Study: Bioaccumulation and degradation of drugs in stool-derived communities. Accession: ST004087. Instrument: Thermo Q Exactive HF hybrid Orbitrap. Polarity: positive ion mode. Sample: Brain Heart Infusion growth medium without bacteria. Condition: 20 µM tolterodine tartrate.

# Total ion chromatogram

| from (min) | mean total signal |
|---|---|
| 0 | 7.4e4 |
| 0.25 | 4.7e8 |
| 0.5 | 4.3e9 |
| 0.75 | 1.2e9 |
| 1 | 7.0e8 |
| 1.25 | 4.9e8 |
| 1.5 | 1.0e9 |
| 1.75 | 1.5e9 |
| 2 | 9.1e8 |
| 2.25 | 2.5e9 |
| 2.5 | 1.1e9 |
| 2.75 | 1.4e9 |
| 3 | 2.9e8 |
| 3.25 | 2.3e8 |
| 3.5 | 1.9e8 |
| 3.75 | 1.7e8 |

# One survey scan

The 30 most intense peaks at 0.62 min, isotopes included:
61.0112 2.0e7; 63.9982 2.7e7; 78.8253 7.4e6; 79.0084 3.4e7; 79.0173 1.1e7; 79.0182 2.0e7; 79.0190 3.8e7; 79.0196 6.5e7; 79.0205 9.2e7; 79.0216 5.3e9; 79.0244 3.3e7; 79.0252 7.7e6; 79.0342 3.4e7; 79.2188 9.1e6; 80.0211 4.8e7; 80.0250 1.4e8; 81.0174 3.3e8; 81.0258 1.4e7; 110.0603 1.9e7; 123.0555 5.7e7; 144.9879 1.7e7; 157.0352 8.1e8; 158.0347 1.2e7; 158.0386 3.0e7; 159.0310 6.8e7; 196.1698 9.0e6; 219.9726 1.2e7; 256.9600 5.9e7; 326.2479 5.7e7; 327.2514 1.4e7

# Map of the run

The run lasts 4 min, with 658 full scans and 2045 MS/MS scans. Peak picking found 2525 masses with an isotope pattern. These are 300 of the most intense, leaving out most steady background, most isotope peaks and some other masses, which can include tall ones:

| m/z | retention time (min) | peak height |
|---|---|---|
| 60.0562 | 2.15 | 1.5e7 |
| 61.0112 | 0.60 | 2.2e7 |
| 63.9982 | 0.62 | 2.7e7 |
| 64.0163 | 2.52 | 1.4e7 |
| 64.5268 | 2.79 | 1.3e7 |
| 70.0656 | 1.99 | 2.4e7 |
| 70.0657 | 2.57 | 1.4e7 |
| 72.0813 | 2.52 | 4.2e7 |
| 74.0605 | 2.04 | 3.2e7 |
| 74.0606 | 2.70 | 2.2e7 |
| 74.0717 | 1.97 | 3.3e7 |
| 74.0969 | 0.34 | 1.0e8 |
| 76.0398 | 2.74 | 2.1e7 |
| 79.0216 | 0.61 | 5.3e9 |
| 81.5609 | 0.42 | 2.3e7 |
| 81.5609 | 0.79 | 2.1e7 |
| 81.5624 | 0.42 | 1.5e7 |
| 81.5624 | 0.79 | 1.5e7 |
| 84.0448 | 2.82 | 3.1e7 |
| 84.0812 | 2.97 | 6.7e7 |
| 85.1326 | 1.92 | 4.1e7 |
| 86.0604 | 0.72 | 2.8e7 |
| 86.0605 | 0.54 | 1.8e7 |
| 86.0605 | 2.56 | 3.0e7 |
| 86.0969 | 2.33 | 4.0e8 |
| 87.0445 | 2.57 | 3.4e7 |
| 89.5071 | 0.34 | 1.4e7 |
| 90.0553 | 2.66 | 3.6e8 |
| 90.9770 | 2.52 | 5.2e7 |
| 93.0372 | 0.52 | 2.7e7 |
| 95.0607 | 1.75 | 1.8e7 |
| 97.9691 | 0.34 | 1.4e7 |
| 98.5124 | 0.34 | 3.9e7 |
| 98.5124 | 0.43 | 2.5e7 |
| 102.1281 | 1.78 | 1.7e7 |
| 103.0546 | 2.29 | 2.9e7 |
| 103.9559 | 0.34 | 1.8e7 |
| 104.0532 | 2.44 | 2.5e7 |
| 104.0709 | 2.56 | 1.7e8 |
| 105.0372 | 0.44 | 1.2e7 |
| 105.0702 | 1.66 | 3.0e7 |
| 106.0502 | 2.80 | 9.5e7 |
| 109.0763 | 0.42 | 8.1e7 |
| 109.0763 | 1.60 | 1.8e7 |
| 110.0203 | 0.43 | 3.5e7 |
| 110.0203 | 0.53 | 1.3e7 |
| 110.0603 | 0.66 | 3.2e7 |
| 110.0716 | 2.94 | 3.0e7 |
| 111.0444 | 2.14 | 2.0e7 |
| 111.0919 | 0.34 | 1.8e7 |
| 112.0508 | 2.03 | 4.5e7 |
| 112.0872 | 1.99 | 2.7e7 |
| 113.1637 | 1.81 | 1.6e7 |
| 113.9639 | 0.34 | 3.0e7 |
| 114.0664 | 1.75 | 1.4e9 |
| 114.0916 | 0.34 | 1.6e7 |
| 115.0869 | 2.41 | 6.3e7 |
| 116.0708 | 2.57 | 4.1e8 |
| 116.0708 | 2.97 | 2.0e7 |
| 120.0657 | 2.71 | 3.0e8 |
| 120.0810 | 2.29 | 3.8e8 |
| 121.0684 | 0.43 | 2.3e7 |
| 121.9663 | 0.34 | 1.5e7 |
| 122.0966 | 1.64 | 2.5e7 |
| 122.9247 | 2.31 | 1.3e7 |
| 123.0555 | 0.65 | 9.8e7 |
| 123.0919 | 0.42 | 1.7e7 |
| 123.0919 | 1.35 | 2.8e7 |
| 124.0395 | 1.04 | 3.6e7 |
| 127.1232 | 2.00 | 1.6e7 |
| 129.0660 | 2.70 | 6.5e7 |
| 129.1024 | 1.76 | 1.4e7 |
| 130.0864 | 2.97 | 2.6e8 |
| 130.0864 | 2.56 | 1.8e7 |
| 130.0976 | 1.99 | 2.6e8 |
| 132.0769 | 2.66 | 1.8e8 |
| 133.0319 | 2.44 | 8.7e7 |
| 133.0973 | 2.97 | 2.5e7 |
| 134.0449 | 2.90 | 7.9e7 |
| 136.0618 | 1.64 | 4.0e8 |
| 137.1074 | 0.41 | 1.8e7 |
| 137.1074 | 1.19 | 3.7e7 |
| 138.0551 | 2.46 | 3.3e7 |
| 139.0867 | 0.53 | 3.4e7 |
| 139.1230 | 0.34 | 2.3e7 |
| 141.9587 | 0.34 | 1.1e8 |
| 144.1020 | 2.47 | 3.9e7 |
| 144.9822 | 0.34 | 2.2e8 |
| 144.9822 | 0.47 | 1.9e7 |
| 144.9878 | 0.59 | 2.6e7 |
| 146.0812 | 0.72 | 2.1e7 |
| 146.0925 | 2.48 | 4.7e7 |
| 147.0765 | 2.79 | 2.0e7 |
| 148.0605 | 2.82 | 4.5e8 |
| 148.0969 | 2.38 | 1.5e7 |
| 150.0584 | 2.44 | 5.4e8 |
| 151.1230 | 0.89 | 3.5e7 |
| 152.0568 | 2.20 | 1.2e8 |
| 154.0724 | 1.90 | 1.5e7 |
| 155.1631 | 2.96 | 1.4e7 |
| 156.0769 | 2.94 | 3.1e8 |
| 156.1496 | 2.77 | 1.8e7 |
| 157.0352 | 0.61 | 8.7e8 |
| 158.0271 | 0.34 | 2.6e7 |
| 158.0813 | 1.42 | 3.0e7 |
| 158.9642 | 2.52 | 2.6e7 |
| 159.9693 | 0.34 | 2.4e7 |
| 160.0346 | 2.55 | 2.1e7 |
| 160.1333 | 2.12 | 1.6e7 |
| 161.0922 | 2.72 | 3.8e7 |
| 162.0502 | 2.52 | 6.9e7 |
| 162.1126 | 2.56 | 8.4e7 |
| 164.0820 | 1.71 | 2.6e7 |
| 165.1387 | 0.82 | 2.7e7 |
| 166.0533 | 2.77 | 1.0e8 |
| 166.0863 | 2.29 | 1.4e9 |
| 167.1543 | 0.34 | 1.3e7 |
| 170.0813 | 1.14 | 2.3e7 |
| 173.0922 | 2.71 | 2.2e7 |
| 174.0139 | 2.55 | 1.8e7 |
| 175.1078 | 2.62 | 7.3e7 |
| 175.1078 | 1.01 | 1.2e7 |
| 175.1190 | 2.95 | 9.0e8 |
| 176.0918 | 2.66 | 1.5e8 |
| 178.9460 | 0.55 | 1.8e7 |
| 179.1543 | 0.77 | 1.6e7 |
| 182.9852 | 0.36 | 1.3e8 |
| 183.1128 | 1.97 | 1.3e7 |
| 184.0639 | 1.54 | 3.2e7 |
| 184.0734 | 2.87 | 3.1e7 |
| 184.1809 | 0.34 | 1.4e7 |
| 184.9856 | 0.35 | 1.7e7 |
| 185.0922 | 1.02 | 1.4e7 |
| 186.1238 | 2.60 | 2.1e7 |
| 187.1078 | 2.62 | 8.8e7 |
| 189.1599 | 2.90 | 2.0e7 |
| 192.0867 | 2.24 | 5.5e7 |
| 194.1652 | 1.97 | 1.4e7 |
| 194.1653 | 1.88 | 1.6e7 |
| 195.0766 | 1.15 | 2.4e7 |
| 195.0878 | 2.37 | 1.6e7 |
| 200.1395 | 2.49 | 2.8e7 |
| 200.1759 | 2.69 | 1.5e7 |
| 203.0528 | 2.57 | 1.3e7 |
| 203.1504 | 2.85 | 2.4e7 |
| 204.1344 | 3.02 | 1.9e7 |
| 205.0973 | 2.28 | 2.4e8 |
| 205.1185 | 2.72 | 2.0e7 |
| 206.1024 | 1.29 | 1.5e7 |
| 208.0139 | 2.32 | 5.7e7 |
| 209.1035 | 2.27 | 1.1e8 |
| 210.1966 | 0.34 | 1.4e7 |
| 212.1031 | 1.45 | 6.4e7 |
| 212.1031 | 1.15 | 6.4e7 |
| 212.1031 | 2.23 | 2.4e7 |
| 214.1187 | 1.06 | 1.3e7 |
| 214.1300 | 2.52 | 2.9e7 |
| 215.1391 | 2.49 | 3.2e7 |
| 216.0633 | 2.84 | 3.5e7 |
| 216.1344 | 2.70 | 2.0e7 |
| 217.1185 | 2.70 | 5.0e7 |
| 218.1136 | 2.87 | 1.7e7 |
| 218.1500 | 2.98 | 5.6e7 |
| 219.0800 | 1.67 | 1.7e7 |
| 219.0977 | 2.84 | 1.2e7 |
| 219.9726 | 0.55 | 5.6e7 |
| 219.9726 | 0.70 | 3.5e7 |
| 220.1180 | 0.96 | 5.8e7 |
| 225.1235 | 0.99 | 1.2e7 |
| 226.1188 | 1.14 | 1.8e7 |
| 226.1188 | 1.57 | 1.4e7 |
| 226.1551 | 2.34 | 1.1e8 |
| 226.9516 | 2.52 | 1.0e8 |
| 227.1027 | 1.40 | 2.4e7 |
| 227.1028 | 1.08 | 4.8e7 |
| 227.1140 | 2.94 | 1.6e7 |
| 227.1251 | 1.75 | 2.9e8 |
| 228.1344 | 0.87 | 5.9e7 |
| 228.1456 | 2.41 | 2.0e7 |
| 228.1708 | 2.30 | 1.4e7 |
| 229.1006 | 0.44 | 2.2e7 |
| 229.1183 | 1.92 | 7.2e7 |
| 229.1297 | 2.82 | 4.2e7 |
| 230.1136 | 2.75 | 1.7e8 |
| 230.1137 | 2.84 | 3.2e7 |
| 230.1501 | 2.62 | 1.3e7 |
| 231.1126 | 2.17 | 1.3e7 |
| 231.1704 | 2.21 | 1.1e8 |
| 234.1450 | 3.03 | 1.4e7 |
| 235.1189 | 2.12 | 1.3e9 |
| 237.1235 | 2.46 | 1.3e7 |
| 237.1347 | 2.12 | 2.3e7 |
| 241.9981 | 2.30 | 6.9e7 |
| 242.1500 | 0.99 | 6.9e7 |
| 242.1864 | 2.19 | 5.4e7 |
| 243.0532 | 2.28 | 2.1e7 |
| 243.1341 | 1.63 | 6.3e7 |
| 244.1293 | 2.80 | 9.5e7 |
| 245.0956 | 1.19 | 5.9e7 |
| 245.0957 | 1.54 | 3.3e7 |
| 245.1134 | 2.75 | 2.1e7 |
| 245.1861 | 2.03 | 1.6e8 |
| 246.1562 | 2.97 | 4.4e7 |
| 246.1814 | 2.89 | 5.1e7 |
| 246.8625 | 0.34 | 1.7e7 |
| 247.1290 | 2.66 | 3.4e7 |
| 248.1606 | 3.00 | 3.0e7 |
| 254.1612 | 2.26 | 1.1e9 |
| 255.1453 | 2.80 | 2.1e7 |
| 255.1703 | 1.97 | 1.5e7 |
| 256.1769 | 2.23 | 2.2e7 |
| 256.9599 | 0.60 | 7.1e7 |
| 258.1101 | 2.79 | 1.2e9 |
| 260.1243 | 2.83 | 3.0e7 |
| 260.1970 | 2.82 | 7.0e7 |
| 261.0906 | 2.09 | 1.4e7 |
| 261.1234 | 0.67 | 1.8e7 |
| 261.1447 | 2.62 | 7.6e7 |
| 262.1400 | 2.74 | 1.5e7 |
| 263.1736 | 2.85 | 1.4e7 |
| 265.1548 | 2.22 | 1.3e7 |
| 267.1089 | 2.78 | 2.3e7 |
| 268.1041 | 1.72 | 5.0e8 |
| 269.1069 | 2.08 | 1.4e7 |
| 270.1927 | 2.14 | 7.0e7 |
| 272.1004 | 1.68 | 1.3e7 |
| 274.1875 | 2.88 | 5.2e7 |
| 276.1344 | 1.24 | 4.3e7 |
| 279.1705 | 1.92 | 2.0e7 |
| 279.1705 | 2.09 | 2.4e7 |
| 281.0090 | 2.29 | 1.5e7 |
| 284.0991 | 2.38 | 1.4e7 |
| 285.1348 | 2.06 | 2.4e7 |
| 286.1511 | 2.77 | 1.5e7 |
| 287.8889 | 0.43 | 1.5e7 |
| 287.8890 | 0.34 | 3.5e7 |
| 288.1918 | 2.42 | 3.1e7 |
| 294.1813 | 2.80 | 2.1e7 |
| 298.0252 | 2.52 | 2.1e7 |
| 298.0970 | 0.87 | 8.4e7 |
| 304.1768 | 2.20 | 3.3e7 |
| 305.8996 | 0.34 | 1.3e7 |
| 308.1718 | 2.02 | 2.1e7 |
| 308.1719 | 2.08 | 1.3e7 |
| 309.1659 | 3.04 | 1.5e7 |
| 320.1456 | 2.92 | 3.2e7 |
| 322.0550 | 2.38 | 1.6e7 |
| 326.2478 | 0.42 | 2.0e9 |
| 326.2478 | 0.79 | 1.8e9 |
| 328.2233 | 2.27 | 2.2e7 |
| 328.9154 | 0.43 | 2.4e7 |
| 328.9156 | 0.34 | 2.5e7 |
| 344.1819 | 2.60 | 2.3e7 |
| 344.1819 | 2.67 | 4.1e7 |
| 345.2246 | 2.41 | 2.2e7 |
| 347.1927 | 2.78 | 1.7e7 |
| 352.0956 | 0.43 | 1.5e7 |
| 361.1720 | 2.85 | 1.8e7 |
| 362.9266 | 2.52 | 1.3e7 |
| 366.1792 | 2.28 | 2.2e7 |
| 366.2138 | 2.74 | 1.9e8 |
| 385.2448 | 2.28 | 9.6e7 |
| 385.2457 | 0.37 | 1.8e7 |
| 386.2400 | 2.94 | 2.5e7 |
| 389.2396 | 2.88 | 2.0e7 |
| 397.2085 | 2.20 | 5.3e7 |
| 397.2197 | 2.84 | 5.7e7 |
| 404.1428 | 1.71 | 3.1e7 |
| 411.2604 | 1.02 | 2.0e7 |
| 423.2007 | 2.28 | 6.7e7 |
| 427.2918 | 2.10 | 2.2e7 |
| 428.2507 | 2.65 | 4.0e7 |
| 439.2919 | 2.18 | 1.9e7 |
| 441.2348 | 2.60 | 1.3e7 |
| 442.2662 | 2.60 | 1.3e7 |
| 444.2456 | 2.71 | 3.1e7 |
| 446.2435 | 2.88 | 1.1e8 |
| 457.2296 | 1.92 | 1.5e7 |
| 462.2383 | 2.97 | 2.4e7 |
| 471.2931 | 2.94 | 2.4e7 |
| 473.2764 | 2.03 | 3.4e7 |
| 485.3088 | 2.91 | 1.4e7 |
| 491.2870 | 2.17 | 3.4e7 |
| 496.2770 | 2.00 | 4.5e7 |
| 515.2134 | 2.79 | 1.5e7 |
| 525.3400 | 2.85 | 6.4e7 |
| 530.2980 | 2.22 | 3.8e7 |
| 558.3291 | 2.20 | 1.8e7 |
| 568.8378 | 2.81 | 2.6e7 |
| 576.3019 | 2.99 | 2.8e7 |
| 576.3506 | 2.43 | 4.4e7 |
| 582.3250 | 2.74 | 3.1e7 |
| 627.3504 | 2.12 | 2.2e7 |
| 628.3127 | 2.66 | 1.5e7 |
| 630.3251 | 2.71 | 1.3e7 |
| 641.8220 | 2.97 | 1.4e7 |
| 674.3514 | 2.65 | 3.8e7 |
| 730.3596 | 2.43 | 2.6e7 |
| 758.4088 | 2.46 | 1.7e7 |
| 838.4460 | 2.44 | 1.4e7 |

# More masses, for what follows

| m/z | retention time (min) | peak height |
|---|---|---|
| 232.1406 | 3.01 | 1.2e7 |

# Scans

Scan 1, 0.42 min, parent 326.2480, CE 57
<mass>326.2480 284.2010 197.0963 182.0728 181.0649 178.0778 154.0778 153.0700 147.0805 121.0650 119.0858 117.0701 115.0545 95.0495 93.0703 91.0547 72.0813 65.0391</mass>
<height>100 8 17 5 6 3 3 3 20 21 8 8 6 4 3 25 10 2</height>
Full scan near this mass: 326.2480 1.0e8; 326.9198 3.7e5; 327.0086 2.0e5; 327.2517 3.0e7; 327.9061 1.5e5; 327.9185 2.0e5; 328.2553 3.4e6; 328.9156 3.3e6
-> Characteristic ions: 91.0547 benzyl/tropylium. Neutral formula C22H31NO ([M+H]+); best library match tolterodine, SMILES Cc1ccc(O)c(C(CCN(C(C)C)C(C)C)c2ccccc2)c1. A positional isomer or stereoisomer could give the same spectrum. Compound class: Benzenoids / Benzene and substituted derivatives.

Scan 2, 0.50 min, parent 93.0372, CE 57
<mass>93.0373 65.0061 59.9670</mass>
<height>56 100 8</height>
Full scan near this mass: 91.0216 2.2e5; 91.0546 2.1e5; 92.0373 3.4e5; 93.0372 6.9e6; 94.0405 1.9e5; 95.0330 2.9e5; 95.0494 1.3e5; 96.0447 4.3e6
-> Tentatively 1-methylsulfinylethane, CCS(C)=O (C3H8OS, [M+H]+).
Chance of each structure for C3H8OS [M+H]+:
- 1-methylsulfinylethane, CCS(C)=O: 0.51
- not listed: 0.49

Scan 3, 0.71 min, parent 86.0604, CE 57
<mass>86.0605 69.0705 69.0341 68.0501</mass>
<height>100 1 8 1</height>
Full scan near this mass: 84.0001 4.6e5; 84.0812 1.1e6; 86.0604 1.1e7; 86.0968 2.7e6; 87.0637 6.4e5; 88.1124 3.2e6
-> Peaks explained: 69.0341 C4H5O+, 68.0501 C4H6N+. [M+H]+ of C4H7NO; a weak lead is 2-Pyrrolidinone, OC1=NCCC1 or something close to it.
Chance of each structure:
- 2-Pyrrolidinone, OC1=NCCC1 as [M+H]+: 0.22
- gamma-Aminobutyric acid, NCCCC(=O)O as [M+H-H2O]+: 0.05
- not listed: 0.73

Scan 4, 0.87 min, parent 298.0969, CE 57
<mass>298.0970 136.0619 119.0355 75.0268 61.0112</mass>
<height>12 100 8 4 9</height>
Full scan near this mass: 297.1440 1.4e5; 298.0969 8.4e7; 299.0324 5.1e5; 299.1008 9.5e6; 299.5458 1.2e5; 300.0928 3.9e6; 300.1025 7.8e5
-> Assigned ions: 136.0619 C5H6N5+, 119.0355 C5H3N4+, 61.0112 C2H5S+. 5'-methylthioadenosine, C11H15N5O3S, [M+H]+, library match (level 2). SMILES CSCC1OC(n2cnc3c(N)ncnc32)C(O)C1O A positional isomer or stereoisomer could give the same spectrum. Compound class: Nucleosides, nucleotides, and analogues > 5-deoxyribonucleosides.

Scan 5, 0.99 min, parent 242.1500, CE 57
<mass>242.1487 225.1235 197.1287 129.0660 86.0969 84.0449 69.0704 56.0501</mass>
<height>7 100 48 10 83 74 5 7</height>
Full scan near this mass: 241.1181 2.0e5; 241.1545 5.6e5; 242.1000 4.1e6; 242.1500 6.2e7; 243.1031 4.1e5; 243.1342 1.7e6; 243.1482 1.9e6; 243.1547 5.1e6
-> Fragments: 225.1235 C11H17N2O3+, 197.1287 C10H17N2O2+, 129.0660 C5H9N2O2+, 86.0969 C5H12N+, 84.0449 C4H6NO+, 56.0501 C3H6N+. [M+H]+ of C11H19N3O3; a weak lead is CC(C)CC1NC(=O)C(CCC(N)=O)NC1=O or something close to it. Class: Carboxylic acids and derivatives.

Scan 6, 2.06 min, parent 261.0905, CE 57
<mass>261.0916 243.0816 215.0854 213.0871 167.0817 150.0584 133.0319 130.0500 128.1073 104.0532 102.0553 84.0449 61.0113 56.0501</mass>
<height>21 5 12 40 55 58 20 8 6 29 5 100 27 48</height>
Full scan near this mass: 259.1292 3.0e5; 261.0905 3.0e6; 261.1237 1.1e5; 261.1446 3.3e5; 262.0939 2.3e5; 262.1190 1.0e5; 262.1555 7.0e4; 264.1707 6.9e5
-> Fragment formulas: 213.0871 C9H13N2O4+, 167.0817 C8H11N2O2+, 150.0584 C5H12NO2S+, 133.0319 C5H9O2S+, 104.0532 C4H10NS+, 84.0449 C4H6NO+. [M+H]+ of C10H16N2O4S. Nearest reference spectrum PyroGlu-Met, CSCCC(NC(=O)C1CCC(=O)N1)C(=O)O; the fit is partial, so an isomer is as likely. Compound class: Organic acids and derivatives / Carboxylic acids and derivatives.

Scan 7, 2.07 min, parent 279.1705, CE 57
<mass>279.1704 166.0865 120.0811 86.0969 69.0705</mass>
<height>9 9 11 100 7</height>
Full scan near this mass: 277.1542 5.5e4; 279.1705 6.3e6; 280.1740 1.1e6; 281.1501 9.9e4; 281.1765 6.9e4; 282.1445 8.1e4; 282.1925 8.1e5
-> Fragments: 166.0865 C9H12NO2+, 120.0811 C8H10N+, 86.0969 C5H12N+, 69.0705 C5H9+. [M+H]+ of C15H22N2O3; a weak lead is H-Leu-Phe-OH, CC(C)CC(N)C(=O)NC(Cc1ccccc1)C(=O)O or something close to it. Class: Carboxylic acids and derivatives.

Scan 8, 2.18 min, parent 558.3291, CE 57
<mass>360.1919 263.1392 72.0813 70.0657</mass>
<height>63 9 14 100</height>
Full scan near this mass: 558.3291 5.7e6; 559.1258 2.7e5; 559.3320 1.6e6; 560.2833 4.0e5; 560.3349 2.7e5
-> Likely CC(C)C(N)C(=O)NC(C(=O)N1CCCC1C(=O)N1CCCC1C(=O)NC(Cc1ccccc1)C(=O)O)C(C)C or a close isomer (C29H43N5O6, [M+H]+). Class: Polypeptides.

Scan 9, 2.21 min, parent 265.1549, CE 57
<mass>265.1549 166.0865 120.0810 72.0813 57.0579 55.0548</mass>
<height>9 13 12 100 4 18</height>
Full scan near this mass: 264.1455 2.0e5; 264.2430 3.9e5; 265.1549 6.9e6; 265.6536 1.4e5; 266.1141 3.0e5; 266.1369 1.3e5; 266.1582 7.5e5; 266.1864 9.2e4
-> Marker ions: 72.0813 valine immonium. Level 2: Valylphenylalanine | C14H20N2O3 | [M+H]+ | CC(C)C(N)C(=O)NC(Cc1ccccc1)C(=O)O. Class: Organic acids and derivatives / Carboxylic acids and derivatives.

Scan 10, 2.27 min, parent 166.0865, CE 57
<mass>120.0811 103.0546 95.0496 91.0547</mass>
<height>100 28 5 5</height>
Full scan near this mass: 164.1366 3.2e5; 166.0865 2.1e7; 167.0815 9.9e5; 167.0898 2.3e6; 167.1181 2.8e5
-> The precursor loses CH2O2 (formic acid (or H2O + CO)) to 120.0811, C2H5NO2 (glycine) to 91.0547. Characteristic ions: 120.0811 phenylalanine immonium, 91.0547 benzyl/tropylium. Level 2: Phenylalanine | C9H11NO2 | [M+H]+ | NC(Cc1ccccc1)C(=O)O Isomers are not excluded. Compound class: Organic acids and derivatives / Carboxylic acids and derivatives.

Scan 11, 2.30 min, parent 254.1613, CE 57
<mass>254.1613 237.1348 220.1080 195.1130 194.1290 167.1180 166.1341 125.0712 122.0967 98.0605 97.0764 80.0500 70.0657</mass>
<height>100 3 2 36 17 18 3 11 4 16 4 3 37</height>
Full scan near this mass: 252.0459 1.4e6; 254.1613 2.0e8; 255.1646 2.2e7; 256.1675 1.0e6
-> Assigned product ions: 195.1130 C10H15N2O2+, 70.0657 C4H8N+. [M+H]+ of C11H19N5O2; a weak lead is Verpacamide A, NC(N)=NCCCC1NC(=O)C2CCCN2C1=O or something close to it. Class: Carboxylic acids and derivatives.

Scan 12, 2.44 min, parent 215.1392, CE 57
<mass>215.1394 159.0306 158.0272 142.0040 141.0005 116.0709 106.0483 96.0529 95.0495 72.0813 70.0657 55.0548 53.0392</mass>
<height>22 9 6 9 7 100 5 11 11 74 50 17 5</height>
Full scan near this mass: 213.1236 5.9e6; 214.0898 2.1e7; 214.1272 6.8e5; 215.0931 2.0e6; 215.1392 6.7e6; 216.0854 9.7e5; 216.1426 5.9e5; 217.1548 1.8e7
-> Diagnostic: 72.0813 valine immonium. Formula C10H18N2O3, ion [M+H]+. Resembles Valylproline (CC(C)C(N)C(=O)N1CCCC1C(=O)O) but not peak for peak; possibly an isomer. (Organic acids and derivatives > Carboxylic acids and derivatives)

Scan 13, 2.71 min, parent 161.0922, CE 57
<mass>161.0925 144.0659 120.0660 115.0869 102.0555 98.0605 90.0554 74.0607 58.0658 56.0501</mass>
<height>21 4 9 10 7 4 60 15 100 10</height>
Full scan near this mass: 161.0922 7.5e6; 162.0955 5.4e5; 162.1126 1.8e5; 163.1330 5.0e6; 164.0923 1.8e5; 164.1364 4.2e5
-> Peaks explained: 115.0869 C5H11N2O+, 90.0554 C3H8NO2+, 74.0607 C3H8NO+, 58.0658 C3H8N+. Likely alanyl-L-alanine, CC(N)C(=O)NC(C)C(=O)O or a close isomer (C6H12N2O3, [M+H]+). Class: Carboxylic acids and derivatives.

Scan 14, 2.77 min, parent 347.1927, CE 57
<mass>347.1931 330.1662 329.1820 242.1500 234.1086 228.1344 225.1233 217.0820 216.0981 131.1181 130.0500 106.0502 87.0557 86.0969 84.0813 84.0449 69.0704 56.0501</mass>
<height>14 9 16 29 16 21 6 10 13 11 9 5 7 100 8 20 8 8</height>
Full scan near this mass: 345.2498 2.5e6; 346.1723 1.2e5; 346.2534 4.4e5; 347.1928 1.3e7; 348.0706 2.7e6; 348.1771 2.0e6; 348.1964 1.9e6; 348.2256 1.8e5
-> Assigned ions: 242.1500 C11H20N3O3+, 86.0969 C5H12N+. [M+H]+ of C14H26N4O6; a weak lead is Ile-Gln-Ser, CCC(C)C(N)C(=O)NC(CCC(N)=O)C(=O)NC(CO)C(=O)O or something close to it. Class: Polypeptides.
Chance of each structure for C14H26N4O6 [M+H]+:
- Ile-Gln-Ser, CCC(C)C(N)C(=O)NC(CCC(N)=O)C(=O)NC(CO)C(=O)O: 0.20
- Leu-Gln-Ser, CC(C)CC(N)C(=O)NC(CCC(N)=O)C(=O)NC(CO)C(=O)O: 0.12
- not listed: 0.68

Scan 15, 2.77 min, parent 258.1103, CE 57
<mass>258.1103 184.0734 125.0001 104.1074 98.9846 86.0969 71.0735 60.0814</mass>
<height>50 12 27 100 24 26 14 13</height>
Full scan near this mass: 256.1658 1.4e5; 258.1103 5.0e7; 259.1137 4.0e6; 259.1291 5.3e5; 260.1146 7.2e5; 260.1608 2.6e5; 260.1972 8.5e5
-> Fragment formulas: 125.0001 C2H6O4P+, 104.1074 C5H14NO+, 86.0969 C5H12N+. Glycero-3-phosphocholine, C8H20NO6P, [M+H]+, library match (level 2). SMILES C[N+](C)(C)CCOP(=O)([O-])OCC(O)CO. Class: Lipids and lipid-like molecules > Glycerophospholipids.

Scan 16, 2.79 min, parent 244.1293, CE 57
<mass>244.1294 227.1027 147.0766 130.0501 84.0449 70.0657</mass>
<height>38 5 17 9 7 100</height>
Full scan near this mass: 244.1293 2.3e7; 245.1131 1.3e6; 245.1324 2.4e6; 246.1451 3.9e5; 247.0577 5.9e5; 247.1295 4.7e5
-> Assigned product ions: 147.0766 C5H11N2O3+, 130.0501 C5H8NO3+, 70.0657 C4H8N+. Likely Pro-Gln, NC(=O)CCC(NC(=O)C1CCCN1)C(=O)O or a close isomer (C10H17N3O4, [M+H]+). Class: Carboxylic acids and derivatives.

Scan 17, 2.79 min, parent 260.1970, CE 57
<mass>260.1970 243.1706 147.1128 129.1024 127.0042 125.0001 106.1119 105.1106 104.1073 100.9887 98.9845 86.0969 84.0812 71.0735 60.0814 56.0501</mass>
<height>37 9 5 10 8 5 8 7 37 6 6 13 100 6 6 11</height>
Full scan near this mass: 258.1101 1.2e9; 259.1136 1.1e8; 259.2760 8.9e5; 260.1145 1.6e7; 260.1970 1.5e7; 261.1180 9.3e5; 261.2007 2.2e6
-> Assigned ions: 243.1706 C12H23N2O3+, 147.1128 C6H15N2O2+, 129.1024 C6H13N2O+, 86.0969 C5H12N+, 84.0812 C5H10N+, 56.0501 C3H6N+. [M+H]+ of C12H25N3O3. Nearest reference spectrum H-Lys-Leu-OH, C(=O)(NC(CC(C)C)C(=O)O)C(N)CCCCN; the fit is partial, so an isomer is as likely. Alternative with the same formula: Lysyl-Isoleucine (CCC(C)C(NC(=O)C(N)CCCCN)C(=O)O). Class: Carboxylic acids and derivatives.

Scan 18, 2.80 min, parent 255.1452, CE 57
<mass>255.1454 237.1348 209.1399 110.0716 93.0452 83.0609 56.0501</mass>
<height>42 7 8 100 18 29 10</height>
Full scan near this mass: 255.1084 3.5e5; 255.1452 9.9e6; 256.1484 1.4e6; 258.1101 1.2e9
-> Peaks explained: 237.1348 C11H17N4O2+, 209.1399 C10H17N4O+, 110.0716 C5H8N3+, 93.0452 C5H5N2+, 83.0609 C4H7N2+. Tentative: histidyl-dl-valine (C11H18N4O3, [M+H]+), CC(C)C(NC(=O)C(N)Cc1c[nH]cn1)C(=O)O, or a close isomer. (Organic acids and derivatives > Carboxylic acids and derivatives)

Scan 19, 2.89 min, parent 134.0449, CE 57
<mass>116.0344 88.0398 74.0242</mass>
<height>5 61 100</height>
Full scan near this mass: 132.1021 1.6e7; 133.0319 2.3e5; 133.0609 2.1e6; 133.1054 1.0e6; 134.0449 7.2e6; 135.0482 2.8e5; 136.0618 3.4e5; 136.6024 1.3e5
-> Assigned product ions: 116.0344 C4H6NO3+, 88.0398 C3H6NO2+, 74.0242 C2H4NO2+. C4H7NO4, seen as [M+H]+; assigned to Aspartic acid, NC(CC(=O)O)C(=O)O. Class: Carboxylic acids and derivatives.
Chance of each structure for C4H7NO4 [M+H]+:
- Aspartic acid, NC(CC(=O)O)C(=O)O: 0.97
- not listed: 0.03

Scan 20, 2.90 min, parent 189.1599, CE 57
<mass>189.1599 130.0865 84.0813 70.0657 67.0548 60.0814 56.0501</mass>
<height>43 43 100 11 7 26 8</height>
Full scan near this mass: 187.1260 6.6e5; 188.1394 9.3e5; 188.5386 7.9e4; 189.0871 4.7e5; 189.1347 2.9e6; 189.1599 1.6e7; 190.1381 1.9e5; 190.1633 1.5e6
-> Fragment formulas: 130.0865 C6H12NO2+, 84.0813 C5H10N+, 60.0814 C3H10N+, 56.0501 C3H6N+. [M+H]+, C9H20N2O2, C[N+](C)(C)CCCCC(N)C(=O)[O-], Nepsilon,nepsilon,nepsilon-trimethyllysine [level 2] No standard was run, so an isomer is possible. Belongs to Organic acids and derivatives > Carboxylic acids and derivatives.

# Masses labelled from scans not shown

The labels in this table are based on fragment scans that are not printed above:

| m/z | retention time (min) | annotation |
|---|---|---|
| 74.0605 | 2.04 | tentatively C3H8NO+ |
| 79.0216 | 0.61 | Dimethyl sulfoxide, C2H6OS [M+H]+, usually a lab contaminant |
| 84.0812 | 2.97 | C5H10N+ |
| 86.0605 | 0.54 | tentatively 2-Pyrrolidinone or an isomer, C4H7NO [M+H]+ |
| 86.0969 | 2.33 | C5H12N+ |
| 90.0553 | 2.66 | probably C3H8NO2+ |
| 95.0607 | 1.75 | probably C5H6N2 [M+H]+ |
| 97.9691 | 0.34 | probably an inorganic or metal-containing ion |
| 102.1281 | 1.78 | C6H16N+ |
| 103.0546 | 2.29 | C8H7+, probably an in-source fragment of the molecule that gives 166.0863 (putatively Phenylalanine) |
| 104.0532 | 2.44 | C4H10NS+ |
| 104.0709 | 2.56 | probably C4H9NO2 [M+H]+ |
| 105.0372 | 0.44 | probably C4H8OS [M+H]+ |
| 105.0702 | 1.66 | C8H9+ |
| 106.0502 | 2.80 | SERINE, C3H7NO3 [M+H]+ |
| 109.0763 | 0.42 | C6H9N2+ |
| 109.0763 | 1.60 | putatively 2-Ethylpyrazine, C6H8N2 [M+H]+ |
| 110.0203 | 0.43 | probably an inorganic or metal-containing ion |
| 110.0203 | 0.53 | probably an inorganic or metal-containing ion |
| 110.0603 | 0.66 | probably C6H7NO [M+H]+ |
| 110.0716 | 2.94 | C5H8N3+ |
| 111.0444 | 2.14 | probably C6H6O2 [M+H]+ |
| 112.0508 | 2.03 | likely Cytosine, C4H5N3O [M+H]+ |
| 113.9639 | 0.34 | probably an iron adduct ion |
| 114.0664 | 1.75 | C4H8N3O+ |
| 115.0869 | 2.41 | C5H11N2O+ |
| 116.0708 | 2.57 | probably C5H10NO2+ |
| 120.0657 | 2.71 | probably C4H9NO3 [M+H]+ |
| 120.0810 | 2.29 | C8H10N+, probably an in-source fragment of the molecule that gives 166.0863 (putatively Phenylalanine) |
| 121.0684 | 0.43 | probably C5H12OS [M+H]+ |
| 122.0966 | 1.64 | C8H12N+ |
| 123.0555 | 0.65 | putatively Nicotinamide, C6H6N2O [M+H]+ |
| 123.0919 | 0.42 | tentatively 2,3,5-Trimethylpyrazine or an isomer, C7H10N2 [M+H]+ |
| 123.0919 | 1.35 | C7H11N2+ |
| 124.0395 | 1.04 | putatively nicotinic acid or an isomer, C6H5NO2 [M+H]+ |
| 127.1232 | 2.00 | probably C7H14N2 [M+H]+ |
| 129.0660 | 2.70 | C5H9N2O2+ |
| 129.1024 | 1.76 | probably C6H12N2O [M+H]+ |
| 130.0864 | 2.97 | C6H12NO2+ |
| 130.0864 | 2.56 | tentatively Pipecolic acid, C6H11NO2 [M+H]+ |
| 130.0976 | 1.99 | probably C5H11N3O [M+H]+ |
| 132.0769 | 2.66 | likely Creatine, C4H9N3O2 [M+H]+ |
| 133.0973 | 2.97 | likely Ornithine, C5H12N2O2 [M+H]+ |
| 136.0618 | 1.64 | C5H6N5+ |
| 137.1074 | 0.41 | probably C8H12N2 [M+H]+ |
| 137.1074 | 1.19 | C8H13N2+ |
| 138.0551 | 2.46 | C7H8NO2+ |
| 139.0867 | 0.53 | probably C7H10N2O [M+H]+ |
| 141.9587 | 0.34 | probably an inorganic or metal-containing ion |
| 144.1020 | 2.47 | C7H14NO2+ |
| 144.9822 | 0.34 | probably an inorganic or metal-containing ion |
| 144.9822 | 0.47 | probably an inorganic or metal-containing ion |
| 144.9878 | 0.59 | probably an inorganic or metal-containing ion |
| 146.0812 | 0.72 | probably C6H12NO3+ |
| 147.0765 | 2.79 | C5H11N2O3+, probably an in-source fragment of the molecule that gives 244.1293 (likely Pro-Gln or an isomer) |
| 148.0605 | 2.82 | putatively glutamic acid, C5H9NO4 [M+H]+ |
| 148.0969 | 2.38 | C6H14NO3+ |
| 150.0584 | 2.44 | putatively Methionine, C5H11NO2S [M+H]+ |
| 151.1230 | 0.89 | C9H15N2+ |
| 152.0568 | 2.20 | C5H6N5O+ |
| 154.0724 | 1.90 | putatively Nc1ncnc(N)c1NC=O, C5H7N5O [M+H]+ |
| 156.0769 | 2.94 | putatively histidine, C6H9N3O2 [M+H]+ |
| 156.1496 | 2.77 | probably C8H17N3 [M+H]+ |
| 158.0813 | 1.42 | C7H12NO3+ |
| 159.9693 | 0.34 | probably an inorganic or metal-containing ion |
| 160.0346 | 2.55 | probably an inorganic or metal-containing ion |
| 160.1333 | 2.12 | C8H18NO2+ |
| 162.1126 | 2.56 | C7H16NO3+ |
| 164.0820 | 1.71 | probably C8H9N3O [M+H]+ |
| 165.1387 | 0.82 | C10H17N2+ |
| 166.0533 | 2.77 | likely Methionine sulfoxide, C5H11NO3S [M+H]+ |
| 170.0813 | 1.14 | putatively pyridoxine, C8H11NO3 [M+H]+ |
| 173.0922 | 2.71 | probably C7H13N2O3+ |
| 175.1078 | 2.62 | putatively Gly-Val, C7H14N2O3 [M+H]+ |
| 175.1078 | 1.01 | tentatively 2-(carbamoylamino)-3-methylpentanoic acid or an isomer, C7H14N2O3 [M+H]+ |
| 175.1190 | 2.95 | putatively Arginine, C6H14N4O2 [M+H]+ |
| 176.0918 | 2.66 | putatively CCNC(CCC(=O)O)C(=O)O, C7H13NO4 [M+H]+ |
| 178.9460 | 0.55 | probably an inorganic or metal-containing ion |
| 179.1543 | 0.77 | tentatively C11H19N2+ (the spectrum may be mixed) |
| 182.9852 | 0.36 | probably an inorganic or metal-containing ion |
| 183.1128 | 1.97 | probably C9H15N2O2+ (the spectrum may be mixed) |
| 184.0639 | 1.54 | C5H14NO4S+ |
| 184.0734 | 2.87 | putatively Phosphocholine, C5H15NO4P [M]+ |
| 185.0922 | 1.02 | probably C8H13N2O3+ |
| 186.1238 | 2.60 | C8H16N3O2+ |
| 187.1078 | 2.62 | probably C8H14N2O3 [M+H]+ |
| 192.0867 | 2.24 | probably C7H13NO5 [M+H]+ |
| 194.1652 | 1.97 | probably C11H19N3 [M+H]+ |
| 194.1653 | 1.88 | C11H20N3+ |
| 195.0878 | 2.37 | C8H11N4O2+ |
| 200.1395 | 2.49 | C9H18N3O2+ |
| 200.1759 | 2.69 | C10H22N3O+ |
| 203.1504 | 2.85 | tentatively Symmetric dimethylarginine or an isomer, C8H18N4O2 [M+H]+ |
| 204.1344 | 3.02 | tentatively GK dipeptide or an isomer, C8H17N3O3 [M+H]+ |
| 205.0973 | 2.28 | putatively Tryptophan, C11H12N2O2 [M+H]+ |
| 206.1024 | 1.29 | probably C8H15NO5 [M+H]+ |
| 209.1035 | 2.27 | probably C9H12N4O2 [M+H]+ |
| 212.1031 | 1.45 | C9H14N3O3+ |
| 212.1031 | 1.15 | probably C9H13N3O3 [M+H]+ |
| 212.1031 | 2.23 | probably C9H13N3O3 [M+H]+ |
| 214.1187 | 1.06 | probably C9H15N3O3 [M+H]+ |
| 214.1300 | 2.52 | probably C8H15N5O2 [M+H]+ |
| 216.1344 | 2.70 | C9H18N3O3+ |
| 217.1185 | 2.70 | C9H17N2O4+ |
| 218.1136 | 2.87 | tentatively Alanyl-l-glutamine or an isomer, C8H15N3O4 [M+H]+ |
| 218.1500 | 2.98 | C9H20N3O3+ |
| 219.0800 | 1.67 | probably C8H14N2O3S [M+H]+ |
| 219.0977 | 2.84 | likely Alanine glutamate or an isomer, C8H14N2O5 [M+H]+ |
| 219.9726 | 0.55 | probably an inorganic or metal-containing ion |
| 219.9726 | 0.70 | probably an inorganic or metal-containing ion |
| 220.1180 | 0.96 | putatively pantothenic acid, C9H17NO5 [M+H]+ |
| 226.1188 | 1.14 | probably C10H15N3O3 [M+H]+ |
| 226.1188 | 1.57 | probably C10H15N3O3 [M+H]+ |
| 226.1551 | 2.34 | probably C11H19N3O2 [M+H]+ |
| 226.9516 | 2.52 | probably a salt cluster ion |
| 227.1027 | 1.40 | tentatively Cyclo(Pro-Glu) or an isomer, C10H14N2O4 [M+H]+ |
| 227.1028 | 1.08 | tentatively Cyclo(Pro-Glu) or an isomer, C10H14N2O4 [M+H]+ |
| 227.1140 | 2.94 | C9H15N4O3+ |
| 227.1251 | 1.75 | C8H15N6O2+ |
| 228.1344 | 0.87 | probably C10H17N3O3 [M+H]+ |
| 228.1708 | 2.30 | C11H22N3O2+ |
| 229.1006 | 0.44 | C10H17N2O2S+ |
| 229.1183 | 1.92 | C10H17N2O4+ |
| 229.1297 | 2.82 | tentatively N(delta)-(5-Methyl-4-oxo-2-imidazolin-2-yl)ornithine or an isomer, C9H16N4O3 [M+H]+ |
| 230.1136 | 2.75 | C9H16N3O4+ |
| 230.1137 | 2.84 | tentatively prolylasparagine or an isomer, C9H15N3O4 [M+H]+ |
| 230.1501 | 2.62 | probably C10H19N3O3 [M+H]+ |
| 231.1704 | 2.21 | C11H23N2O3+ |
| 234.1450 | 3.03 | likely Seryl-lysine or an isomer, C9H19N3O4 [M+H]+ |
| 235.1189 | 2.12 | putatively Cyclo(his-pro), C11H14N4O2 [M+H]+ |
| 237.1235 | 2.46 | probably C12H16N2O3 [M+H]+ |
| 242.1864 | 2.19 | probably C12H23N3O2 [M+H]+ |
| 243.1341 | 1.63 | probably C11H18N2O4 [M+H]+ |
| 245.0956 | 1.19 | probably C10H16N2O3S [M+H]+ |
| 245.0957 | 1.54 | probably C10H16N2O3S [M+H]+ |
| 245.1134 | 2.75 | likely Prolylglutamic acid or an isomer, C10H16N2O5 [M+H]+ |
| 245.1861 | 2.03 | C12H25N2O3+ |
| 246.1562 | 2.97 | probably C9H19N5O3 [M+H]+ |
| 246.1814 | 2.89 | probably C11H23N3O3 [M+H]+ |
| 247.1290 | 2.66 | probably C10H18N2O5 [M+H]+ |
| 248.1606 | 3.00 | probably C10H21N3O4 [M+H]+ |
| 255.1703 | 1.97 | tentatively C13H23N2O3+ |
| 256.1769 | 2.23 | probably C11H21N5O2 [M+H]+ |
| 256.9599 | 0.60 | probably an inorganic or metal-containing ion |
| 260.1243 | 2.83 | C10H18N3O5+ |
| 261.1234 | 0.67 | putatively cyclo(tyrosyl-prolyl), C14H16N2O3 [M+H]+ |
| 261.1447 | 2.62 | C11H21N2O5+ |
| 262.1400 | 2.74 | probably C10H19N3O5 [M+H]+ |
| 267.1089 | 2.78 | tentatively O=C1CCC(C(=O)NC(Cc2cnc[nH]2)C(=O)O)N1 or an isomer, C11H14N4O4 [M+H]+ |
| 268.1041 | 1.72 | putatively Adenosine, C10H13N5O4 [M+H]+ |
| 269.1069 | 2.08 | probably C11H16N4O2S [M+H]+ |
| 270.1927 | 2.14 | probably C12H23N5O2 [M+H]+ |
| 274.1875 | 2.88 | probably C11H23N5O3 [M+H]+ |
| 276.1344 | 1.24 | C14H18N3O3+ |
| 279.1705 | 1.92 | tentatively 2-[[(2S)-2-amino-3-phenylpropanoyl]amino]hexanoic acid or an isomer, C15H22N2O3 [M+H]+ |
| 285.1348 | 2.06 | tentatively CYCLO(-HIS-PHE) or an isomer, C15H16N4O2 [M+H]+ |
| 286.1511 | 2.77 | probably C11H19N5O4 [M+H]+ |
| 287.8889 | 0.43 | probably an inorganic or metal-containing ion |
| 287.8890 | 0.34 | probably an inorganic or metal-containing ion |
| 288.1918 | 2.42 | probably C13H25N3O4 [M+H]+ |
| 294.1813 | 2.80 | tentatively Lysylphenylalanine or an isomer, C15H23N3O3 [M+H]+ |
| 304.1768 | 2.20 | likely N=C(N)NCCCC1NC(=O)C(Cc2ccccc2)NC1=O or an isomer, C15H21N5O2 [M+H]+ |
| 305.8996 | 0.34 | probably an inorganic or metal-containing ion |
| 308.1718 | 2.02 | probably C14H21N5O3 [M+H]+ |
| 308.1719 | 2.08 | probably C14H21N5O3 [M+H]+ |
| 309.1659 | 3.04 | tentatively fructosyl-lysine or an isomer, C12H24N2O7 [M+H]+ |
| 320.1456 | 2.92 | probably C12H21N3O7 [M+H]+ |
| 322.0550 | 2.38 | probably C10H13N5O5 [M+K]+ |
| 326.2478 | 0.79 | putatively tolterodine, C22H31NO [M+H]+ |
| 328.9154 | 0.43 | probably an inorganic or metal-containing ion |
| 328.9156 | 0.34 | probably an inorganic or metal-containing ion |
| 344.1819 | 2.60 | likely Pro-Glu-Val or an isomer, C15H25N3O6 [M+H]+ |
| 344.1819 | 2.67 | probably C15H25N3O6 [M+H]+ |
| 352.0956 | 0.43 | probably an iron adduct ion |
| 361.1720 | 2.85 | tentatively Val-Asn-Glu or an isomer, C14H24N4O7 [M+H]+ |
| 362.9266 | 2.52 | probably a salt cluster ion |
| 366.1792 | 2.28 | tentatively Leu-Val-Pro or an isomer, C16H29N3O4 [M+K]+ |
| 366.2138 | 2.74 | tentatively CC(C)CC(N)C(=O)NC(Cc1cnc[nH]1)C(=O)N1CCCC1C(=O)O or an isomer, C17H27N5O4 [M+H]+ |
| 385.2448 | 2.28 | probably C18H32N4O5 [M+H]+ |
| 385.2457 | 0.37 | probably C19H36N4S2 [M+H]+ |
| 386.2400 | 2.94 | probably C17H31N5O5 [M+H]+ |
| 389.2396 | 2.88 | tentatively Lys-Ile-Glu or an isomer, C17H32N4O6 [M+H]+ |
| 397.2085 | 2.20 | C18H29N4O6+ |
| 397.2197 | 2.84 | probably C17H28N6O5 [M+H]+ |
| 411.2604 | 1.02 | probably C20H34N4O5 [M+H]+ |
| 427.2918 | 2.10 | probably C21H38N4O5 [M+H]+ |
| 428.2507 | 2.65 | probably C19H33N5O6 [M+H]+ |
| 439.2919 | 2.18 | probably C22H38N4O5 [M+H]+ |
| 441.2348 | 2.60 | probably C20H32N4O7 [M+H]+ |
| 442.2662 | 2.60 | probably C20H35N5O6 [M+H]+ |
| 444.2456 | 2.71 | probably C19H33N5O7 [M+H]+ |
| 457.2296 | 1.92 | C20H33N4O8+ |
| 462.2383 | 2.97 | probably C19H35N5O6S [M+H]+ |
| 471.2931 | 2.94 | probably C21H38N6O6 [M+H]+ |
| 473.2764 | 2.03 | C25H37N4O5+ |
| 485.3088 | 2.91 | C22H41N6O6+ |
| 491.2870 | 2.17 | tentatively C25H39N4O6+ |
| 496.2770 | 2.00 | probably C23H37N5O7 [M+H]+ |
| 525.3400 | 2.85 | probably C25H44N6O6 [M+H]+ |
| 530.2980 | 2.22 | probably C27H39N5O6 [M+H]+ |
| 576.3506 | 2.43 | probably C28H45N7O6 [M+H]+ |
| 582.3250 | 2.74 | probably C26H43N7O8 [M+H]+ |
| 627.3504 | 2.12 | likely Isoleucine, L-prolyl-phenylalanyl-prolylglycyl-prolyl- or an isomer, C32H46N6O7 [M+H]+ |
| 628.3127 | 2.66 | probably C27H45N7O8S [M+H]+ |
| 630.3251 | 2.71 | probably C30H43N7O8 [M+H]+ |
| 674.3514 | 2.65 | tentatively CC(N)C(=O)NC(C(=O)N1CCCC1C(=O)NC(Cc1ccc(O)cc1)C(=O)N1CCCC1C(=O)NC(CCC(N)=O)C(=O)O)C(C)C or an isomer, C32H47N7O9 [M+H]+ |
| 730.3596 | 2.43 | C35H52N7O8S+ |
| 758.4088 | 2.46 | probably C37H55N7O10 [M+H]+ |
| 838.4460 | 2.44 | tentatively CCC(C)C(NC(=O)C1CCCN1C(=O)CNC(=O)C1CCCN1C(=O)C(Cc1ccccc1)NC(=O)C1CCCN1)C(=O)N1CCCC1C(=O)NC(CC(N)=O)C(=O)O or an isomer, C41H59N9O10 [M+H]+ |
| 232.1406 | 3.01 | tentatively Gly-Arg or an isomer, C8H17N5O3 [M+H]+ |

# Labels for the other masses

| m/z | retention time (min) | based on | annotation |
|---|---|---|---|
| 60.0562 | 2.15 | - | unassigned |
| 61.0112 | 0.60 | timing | probably [M+H-H2O]+ of the molecule that gives 79.0216 (Dimethyl sulfoxide), usually a lab contaminant |
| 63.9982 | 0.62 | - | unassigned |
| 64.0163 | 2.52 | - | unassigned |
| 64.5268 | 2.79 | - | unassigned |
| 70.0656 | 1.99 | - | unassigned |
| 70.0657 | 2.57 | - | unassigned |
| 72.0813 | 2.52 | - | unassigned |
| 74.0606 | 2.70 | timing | probably an in-source fragment of the molecule that gives 161.0922 (likely alanyl-L-alanine or an isomer) |
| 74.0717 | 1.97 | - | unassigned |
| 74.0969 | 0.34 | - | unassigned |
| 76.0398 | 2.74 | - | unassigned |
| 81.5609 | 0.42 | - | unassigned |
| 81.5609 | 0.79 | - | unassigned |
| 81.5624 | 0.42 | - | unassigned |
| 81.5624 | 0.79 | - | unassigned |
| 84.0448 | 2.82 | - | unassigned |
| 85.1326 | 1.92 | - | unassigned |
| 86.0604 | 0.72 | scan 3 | tentatively 2-Pyrrolidinone or an isomer, C4H7NO [M+H]+ |
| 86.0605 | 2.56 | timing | probably [M+H-H2O]+ of the molecule that gives 104.0709 (C4H9NO2) |
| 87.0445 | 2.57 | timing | probably [M+H-NH3]+ of the molecule that gives 104.0709 (C4H9NO2) |
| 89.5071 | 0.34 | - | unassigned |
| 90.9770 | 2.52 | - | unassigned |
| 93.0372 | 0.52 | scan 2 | tentatively 1-methylsulfinylethane, C3H8OS [M+H]+ |
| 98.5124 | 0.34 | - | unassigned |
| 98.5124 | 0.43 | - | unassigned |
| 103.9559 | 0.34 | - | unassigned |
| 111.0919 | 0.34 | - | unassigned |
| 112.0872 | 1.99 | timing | probably [M+H-H2O]+ of the molecule that gives 130.0976 (C5H11N3O) |
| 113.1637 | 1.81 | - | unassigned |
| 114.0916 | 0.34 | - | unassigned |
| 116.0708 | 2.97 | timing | probably [M+H-NH3]+ of the molecule that gives 133.0973 (likely Ornithine) |
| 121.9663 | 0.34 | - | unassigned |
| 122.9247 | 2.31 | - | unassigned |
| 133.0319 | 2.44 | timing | probably [M+H-NH3]+ of the molecule that gives 150.0584 (putatively Methionine) |
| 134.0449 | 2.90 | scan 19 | Aspartic acid, C4H7NO4 [M+H]+ |
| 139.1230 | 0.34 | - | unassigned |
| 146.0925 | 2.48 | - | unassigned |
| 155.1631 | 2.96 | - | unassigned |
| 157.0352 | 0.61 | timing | probably [2M+H]+ of the molecule that gives 79.0216 (Dimethyl sulfoxide), usually a lab contaminant |
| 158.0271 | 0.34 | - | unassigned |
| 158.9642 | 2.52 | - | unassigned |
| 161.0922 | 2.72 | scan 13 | likely alanyl-L-alanine or an isomer, C6H12N2O3 [M+H]+ |
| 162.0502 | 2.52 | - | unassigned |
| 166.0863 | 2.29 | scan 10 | putatively Phenylalanine, C9H11NO2 [M+H]+ |
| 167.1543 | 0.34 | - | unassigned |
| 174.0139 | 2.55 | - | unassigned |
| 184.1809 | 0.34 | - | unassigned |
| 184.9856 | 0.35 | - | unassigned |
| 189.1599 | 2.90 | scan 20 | putatively Nepsilon,nepsilon,nepsilon-trimethyllysine, C9H20N2O2 [M+H]+ |
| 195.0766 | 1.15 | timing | probably [M+H-NH3]+ of the molecule that gives 212.1031 (C9H13N3O3) |
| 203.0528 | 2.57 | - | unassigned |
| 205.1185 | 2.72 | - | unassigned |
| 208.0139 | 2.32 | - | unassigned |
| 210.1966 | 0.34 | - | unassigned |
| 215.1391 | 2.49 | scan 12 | tentatively Valylproline or an isomer, C10H18N2O3 [M+H]+ |
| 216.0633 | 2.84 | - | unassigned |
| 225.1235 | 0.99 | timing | probably [M+H-NH3]+ of the molecule that gives 242.1500 (tentatively CC(C)CC1NC(=O)C(CCC(N)=O)NC1=O or an isomer) |
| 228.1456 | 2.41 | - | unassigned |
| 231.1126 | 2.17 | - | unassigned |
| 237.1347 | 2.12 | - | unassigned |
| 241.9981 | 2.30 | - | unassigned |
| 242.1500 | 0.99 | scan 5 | tentatively CC(C)CC1NC(=O)C(CCC(N)=O)NC1=O or an isomer, C11H19N3O3 [M+H]+ |
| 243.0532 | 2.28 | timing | probably [M+K]+ of the molecule that gives 205.0973 (putatively Tryptophan) |
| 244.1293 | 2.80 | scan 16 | likely Pro-Gln or an isomer, C10H17N3O4 [M+H]+ |
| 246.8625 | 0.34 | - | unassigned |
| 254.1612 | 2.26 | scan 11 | tentatively Verpacamide A or an isomer, C11H19N5O2 [M+H]+ |
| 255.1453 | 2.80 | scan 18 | tentatively histidyl-dl-valine or an isomer, C11H18N4O3 [M+H]+ |
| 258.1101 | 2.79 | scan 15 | putatively Glycero-3-phosphocholine, C8H20NO6P [M+H]+ |
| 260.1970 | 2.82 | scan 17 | tentatively H-Lys-Leu-OH or an isomer, C12H25N3O3 [M+H]+ |
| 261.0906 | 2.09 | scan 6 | tentatively PyroGlu-Met or an isomer, C10H16N2O4S [M+H]+ |
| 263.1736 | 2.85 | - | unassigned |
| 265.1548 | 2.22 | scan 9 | putatively Valylphenylalanine, C14H20N2O3 [M+H]+ |
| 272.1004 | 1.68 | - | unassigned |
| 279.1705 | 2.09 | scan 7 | tentatively H-Leu-Phe-OH or an isomer, C15H22N2O3 [M+H]+ |
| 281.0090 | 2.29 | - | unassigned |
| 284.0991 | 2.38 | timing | probably [M+H]+ of the molecule that gives 322.0550 (C10H13N5O5) |
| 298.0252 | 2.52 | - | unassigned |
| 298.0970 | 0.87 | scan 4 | putatively 5'-methylthioadenosine, C11H15N5O3S [M+H]+ |
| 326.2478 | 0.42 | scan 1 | putatively tolterodine, C22H31NO [M+H]+ |
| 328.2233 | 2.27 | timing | probably [M+H]+ of the molecule that gives 366.1792 (tentatively Leu-Val-Pro or an isomer) |
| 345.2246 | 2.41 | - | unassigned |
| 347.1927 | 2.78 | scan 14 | tentatively Ile-Gln-Ser or an isomer, C14H26N4O6 [M+H]+ |
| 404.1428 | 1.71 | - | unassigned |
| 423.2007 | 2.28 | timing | probably [M+K]+ of the molecule that gives 385.2448 (C18H32N4O5) |
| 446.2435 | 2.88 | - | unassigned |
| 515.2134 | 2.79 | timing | probably [2M+H]+ of the molecule that gives 258.1101 (putatively Glycero-3-phosphocholine) |
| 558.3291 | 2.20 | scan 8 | likely CC(C)C(N)C(=O)NC(C(=O)N1CCCC1C(=O)N1CCCC1C(=O)NC(Cc1ccccc1)C(=O)O)C(C)C or an isomer, C29H43N5O6 [M+H]+ |
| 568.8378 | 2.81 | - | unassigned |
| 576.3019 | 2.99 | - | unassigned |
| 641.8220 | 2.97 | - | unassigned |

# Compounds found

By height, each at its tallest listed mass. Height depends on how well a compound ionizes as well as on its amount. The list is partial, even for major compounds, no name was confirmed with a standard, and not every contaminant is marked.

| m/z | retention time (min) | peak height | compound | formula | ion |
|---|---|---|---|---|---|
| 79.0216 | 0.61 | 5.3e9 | Dimethyl sulfoxide, usually a lab contaminant | C2H6OS | [M+H]+ |
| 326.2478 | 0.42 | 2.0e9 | putatively tolterodine | C22H31NO | [M+H]+ |
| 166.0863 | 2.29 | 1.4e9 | putatively Phenylalanine | C9H11NO2 | [M+H]+ |
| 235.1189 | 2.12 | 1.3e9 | putatively Cyclo(his-pro) | C11H14N4O2 | [M+H]+ |
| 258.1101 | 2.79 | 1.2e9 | putatively Glycero-3-phosphocholine | C8H20NO6P | [M+H]+ |
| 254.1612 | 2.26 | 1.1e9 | tentatively Verpacamide A or an isomer | C11H19N5O2 | [M+H]+ |
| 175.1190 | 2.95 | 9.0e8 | putatively Arginine | C6H14N4O2 | [M+H]+ |
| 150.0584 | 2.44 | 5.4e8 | putatively Methionine | C5H11NO2S | [M+H]+ |
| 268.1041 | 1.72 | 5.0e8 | putatively Adenosine | C10H13N5O4 | [M+H]+ |
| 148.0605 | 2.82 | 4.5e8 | putatively glutamic acid | C5H9NO4 | [M+H]+ |
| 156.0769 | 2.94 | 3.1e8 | putatively histidine | C6H9N3O2 | [M+H]+ |
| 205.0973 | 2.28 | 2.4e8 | putatively Tryptophan | C11H12N2O2 | [M+H]+ |
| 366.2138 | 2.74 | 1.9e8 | tentatively CC(C)CC(N)C(=O)NC(Cc1cnc[nH]1)C(=O)N1CCCC1C(=O)O or an isomer | C17H27N5O4 | [M+H]+ |
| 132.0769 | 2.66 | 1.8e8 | likely Creatine | C4H9N3O2 | [M+H]+ |
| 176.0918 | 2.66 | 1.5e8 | putatively CCNC(CCC(=O)O)C(=O)O | C7H13NO4 | [M+H]+ |
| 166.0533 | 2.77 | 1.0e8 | likely Methionine sulfoxide | C5H11NO3S | [M+H]+ |
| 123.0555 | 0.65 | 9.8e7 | putatively Nicotinamide | C6H6N2O | [M+H]+ |
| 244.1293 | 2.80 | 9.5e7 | likely Pro-Gln or an isomer | C10H17N3O4 | [M+H]+ |
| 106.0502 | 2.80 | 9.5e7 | SERINE | C3H7NO3 | [M+H]+ |
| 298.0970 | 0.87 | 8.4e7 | putatively 5'-methylthioadenosine | C11H15N5O3S | [M+H]+ |
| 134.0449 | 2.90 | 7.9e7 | Aspartic acid | C4H7NO4 | [M+H]+ |
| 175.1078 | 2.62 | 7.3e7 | putatively Gly-Val | C7H14N2O3 | [M+H]+ |
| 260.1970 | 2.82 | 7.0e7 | tentatively H-Lys-Leu-OH or an isomer | C12H25N3O3 | [M+H]+ |
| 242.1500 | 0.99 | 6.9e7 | tentatively CC(C)CC1NC(=O)C(CCC(N)=O)NC1=O or an isomer | C11H19N3O3 | [M+H]+ |
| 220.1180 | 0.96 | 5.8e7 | putatively pantothenic acid | C9H17NO5 | [M+H]+ |
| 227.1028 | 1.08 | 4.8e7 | tentatively Cyclo(Pro-Glu) or an isomer | C10H14N2O4 | [M+H]+ |
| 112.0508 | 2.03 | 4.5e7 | likely Cytosine | C4H5N3O | [M+H]+ |
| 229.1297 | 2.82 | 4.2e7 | tentatively N(delta)-(5-Methyl-4-oxo-2-imidazolin-2-yl)ornithine or an isomer | C9H16N4O3 | [M+H]+ |
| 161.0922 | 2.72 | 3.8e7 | likely alanyl-L-alanine or an isomer | C6H12N2O3 | [M+H]+ |
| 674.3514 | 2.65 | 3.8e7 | tentatively CC(N)C(=O)NC(C(=O)N1CCCC1C(=O)NC(Cc1ccc(O)cc1)C(=O)N1CCCC1C(=O)NC(CCC(N)=O)C(=O)O)C(C)C or an isomer | C32H47N7O9 | [M+H]+ |
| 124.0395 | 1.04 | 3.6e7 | putatively nicotinic acid or an isomer | C6H5NO2 | [M+H]+ |
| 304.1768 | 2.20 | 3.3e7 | likely N=C(N)NCCCC1NC(=O)C(Cc2ccccc2)NC1=O or an isomer | C15H21N5O2 | [M+H]+ |
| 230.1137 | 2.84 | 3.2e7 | tentatively prolylasparagine or an isomer | C9H15N3O4 | [M+H]+ |
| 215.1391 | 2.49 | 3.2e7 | tentatively Valylproline or an isomer | C10H18N2O3 | [M+H]+ |
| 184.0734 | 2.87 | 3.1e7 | putatively Phosphocholine | C5H15NO4P | [M]+ |
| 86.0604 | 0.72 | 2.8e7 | tentatively 2-Pyrrolidinone or an isomer | C4H7NO | [M+H]+ |
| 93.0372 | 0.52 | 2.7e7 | tentatively 1-methylsulfinylethane | C3H8OS | [M+H]+ |
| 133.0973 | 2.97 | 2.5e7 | likely Ornithine | C5H12N2O2 | [M+H]+ |
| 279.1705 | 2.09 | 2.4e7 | tentatively H-Leu-Phe-OH or an isomer | C15H22N2O3 | [M+H]+ |
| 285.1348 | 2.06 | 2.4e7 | tentatively CYCLO(-HIS-PHE) or an isomer | C15H16N4O2 | [M+H]+ |
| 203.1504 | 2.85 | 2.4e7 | tentatively Symmetric dimethylarginine or an isomer | C8H18N4O2 | [M+H]+ |
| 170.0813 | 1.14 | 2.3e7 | putatively pyridoxine | C8H11NO3 | [M+H]+ |
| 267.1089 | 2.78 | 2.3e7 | tentatively O=C1CCC(C(=O)NC(Cc2cnc[nH]2)C(=O)O)N1 or an isomer | C11H14N4O4 | [M+H]+ |
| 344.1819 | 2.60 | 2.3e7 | likely Pro-Glu-Val or an isomer | C15H25N3O6 | [M+H]+ |
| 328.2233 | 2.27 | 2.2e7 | tentatively Leu-Val-Pro or an isomer | C16H29N3O4 | probably [M+H]+ |
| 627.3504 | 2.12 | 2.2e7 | likely Isoleucine, L-prolyl-phenylalanyl-prolylglycyl-prolyl- or an isomer | C32H46N6O7 | [M+H]+ |
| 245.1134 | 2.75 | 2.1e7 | likely Prolylglutamic acid or an isomer | C10H16N2O5 | [M+H]+ |
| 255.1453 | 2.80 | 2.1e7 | tentatively histidyl-dl-valine or an isomer | C11H18N4O3 | [M+H]+ |
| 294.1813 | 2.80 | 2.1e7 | tentatively Lysylphenylalanine or an isomer | C15H23N3O3 | [M+H]+ |
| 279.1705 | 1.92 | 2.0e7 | tentatively 2-[[(2S)-2-amino-3-phenylpropanoyl]amino]hexanoic acid or an isomer | C15H22N2O3 | [M+H]+ |
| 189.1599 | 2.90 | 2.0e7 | putatively Nepsilon,nepsilon,nepsilon-trimethyllysine | C9H20N2O2 | [M+H]+ |
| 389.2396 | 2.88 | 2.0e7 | tentatively Lys-Ile-Glu or an isomer | C17H32N4O6 | [M+H]+ |
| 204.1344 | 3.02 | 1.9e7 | tentatively GK dipeptide or an isomer | C8H17N3O3 | [M+H]+ |
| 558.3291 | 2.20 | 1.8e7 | likely CC(C)C(N)C(=O)NC(C(=O)N1CCCC1C(=O)N1CCCC1C(=O)NC(Cc1ccccc1)C(=O)O)C(C)C or an isomer | C29H43N5O6 | [M+H]+ |
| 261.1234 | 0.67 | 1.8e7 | putatively cyclo(tyrosyl-prolyl) | C14H16N2O3 | [M+H]+ |
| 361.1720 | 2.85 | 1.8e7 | tentatively Val-Asn-Glu or an isomer | C14H24N4O7 | [M+H]+ |
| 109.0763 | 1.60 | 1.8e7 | putatively 2-Ethylpyrazine | C6H8N2 | [M+H]+ |
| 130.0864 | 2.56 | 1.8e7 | tentatively Pipecolic acid | C6H11NO2 | [M+H]+ |
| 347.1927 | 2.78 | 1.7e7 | tentatively Ile-Gln-Ser or an isomer | C14H26N4O6 | [M+H]+ |
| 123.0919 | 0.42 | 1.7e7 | tentatively 2,3,5-Trimethylpyrazine or an isomer | C7H10N2 | [M+H]+ |
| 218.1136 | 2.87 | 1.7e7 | tentatively Alanyl-l-glutamine or an isomer | C8H15N3O4 | [M+H]+ |
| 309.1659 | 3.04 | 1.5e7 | tentatively fructosyl-lysine or an isomer | C12H24N2O7 | [M+H]+ |
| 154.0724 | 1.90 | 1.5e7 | putatively Nc1ncnc(N)c1NC=O | C5H7N5O | [M+H]+ |
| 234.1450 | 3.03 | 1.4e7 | likely Seryl-lysine or an isomer | C9H19N3O4 | [M+H]+ |
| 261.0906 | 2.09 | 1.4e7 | tentatively PyroGlu-Met or an isomer | C10H16N2O4S | [M+H]+ |
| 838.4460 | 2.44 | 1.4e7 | tentatively CCC(C)C(NC(=O)C1CCCN1C(=O)CNC(=O)C1CCCN1C(=O)C(Cc1ccccc1)NC(=O)C1CCCN1)C(=O)N1CCCC1C(=O)NC(CC(N)=O)C(=O)O or an isomer | C41H59N9O10 | [M+H]+ |
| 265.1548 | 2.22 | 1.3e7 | putatively Valylphenylalanine | C14H20N2O3 | [M+H]+ |
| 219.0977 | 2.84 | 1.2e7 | likely Alanine glutamate or an isomer | C8H14N2O5 | [M+H]+ |
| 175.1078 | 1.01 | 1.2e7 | tentatively 2-(carbamoylamino)-3-methylpentanoic acid or an isomer | C7H14N2O3 | [M+H]+ |
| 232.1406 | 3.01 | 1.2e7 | tentatively Gly-Arg or an isomer | C8H17N5O3 | [M+H]+ |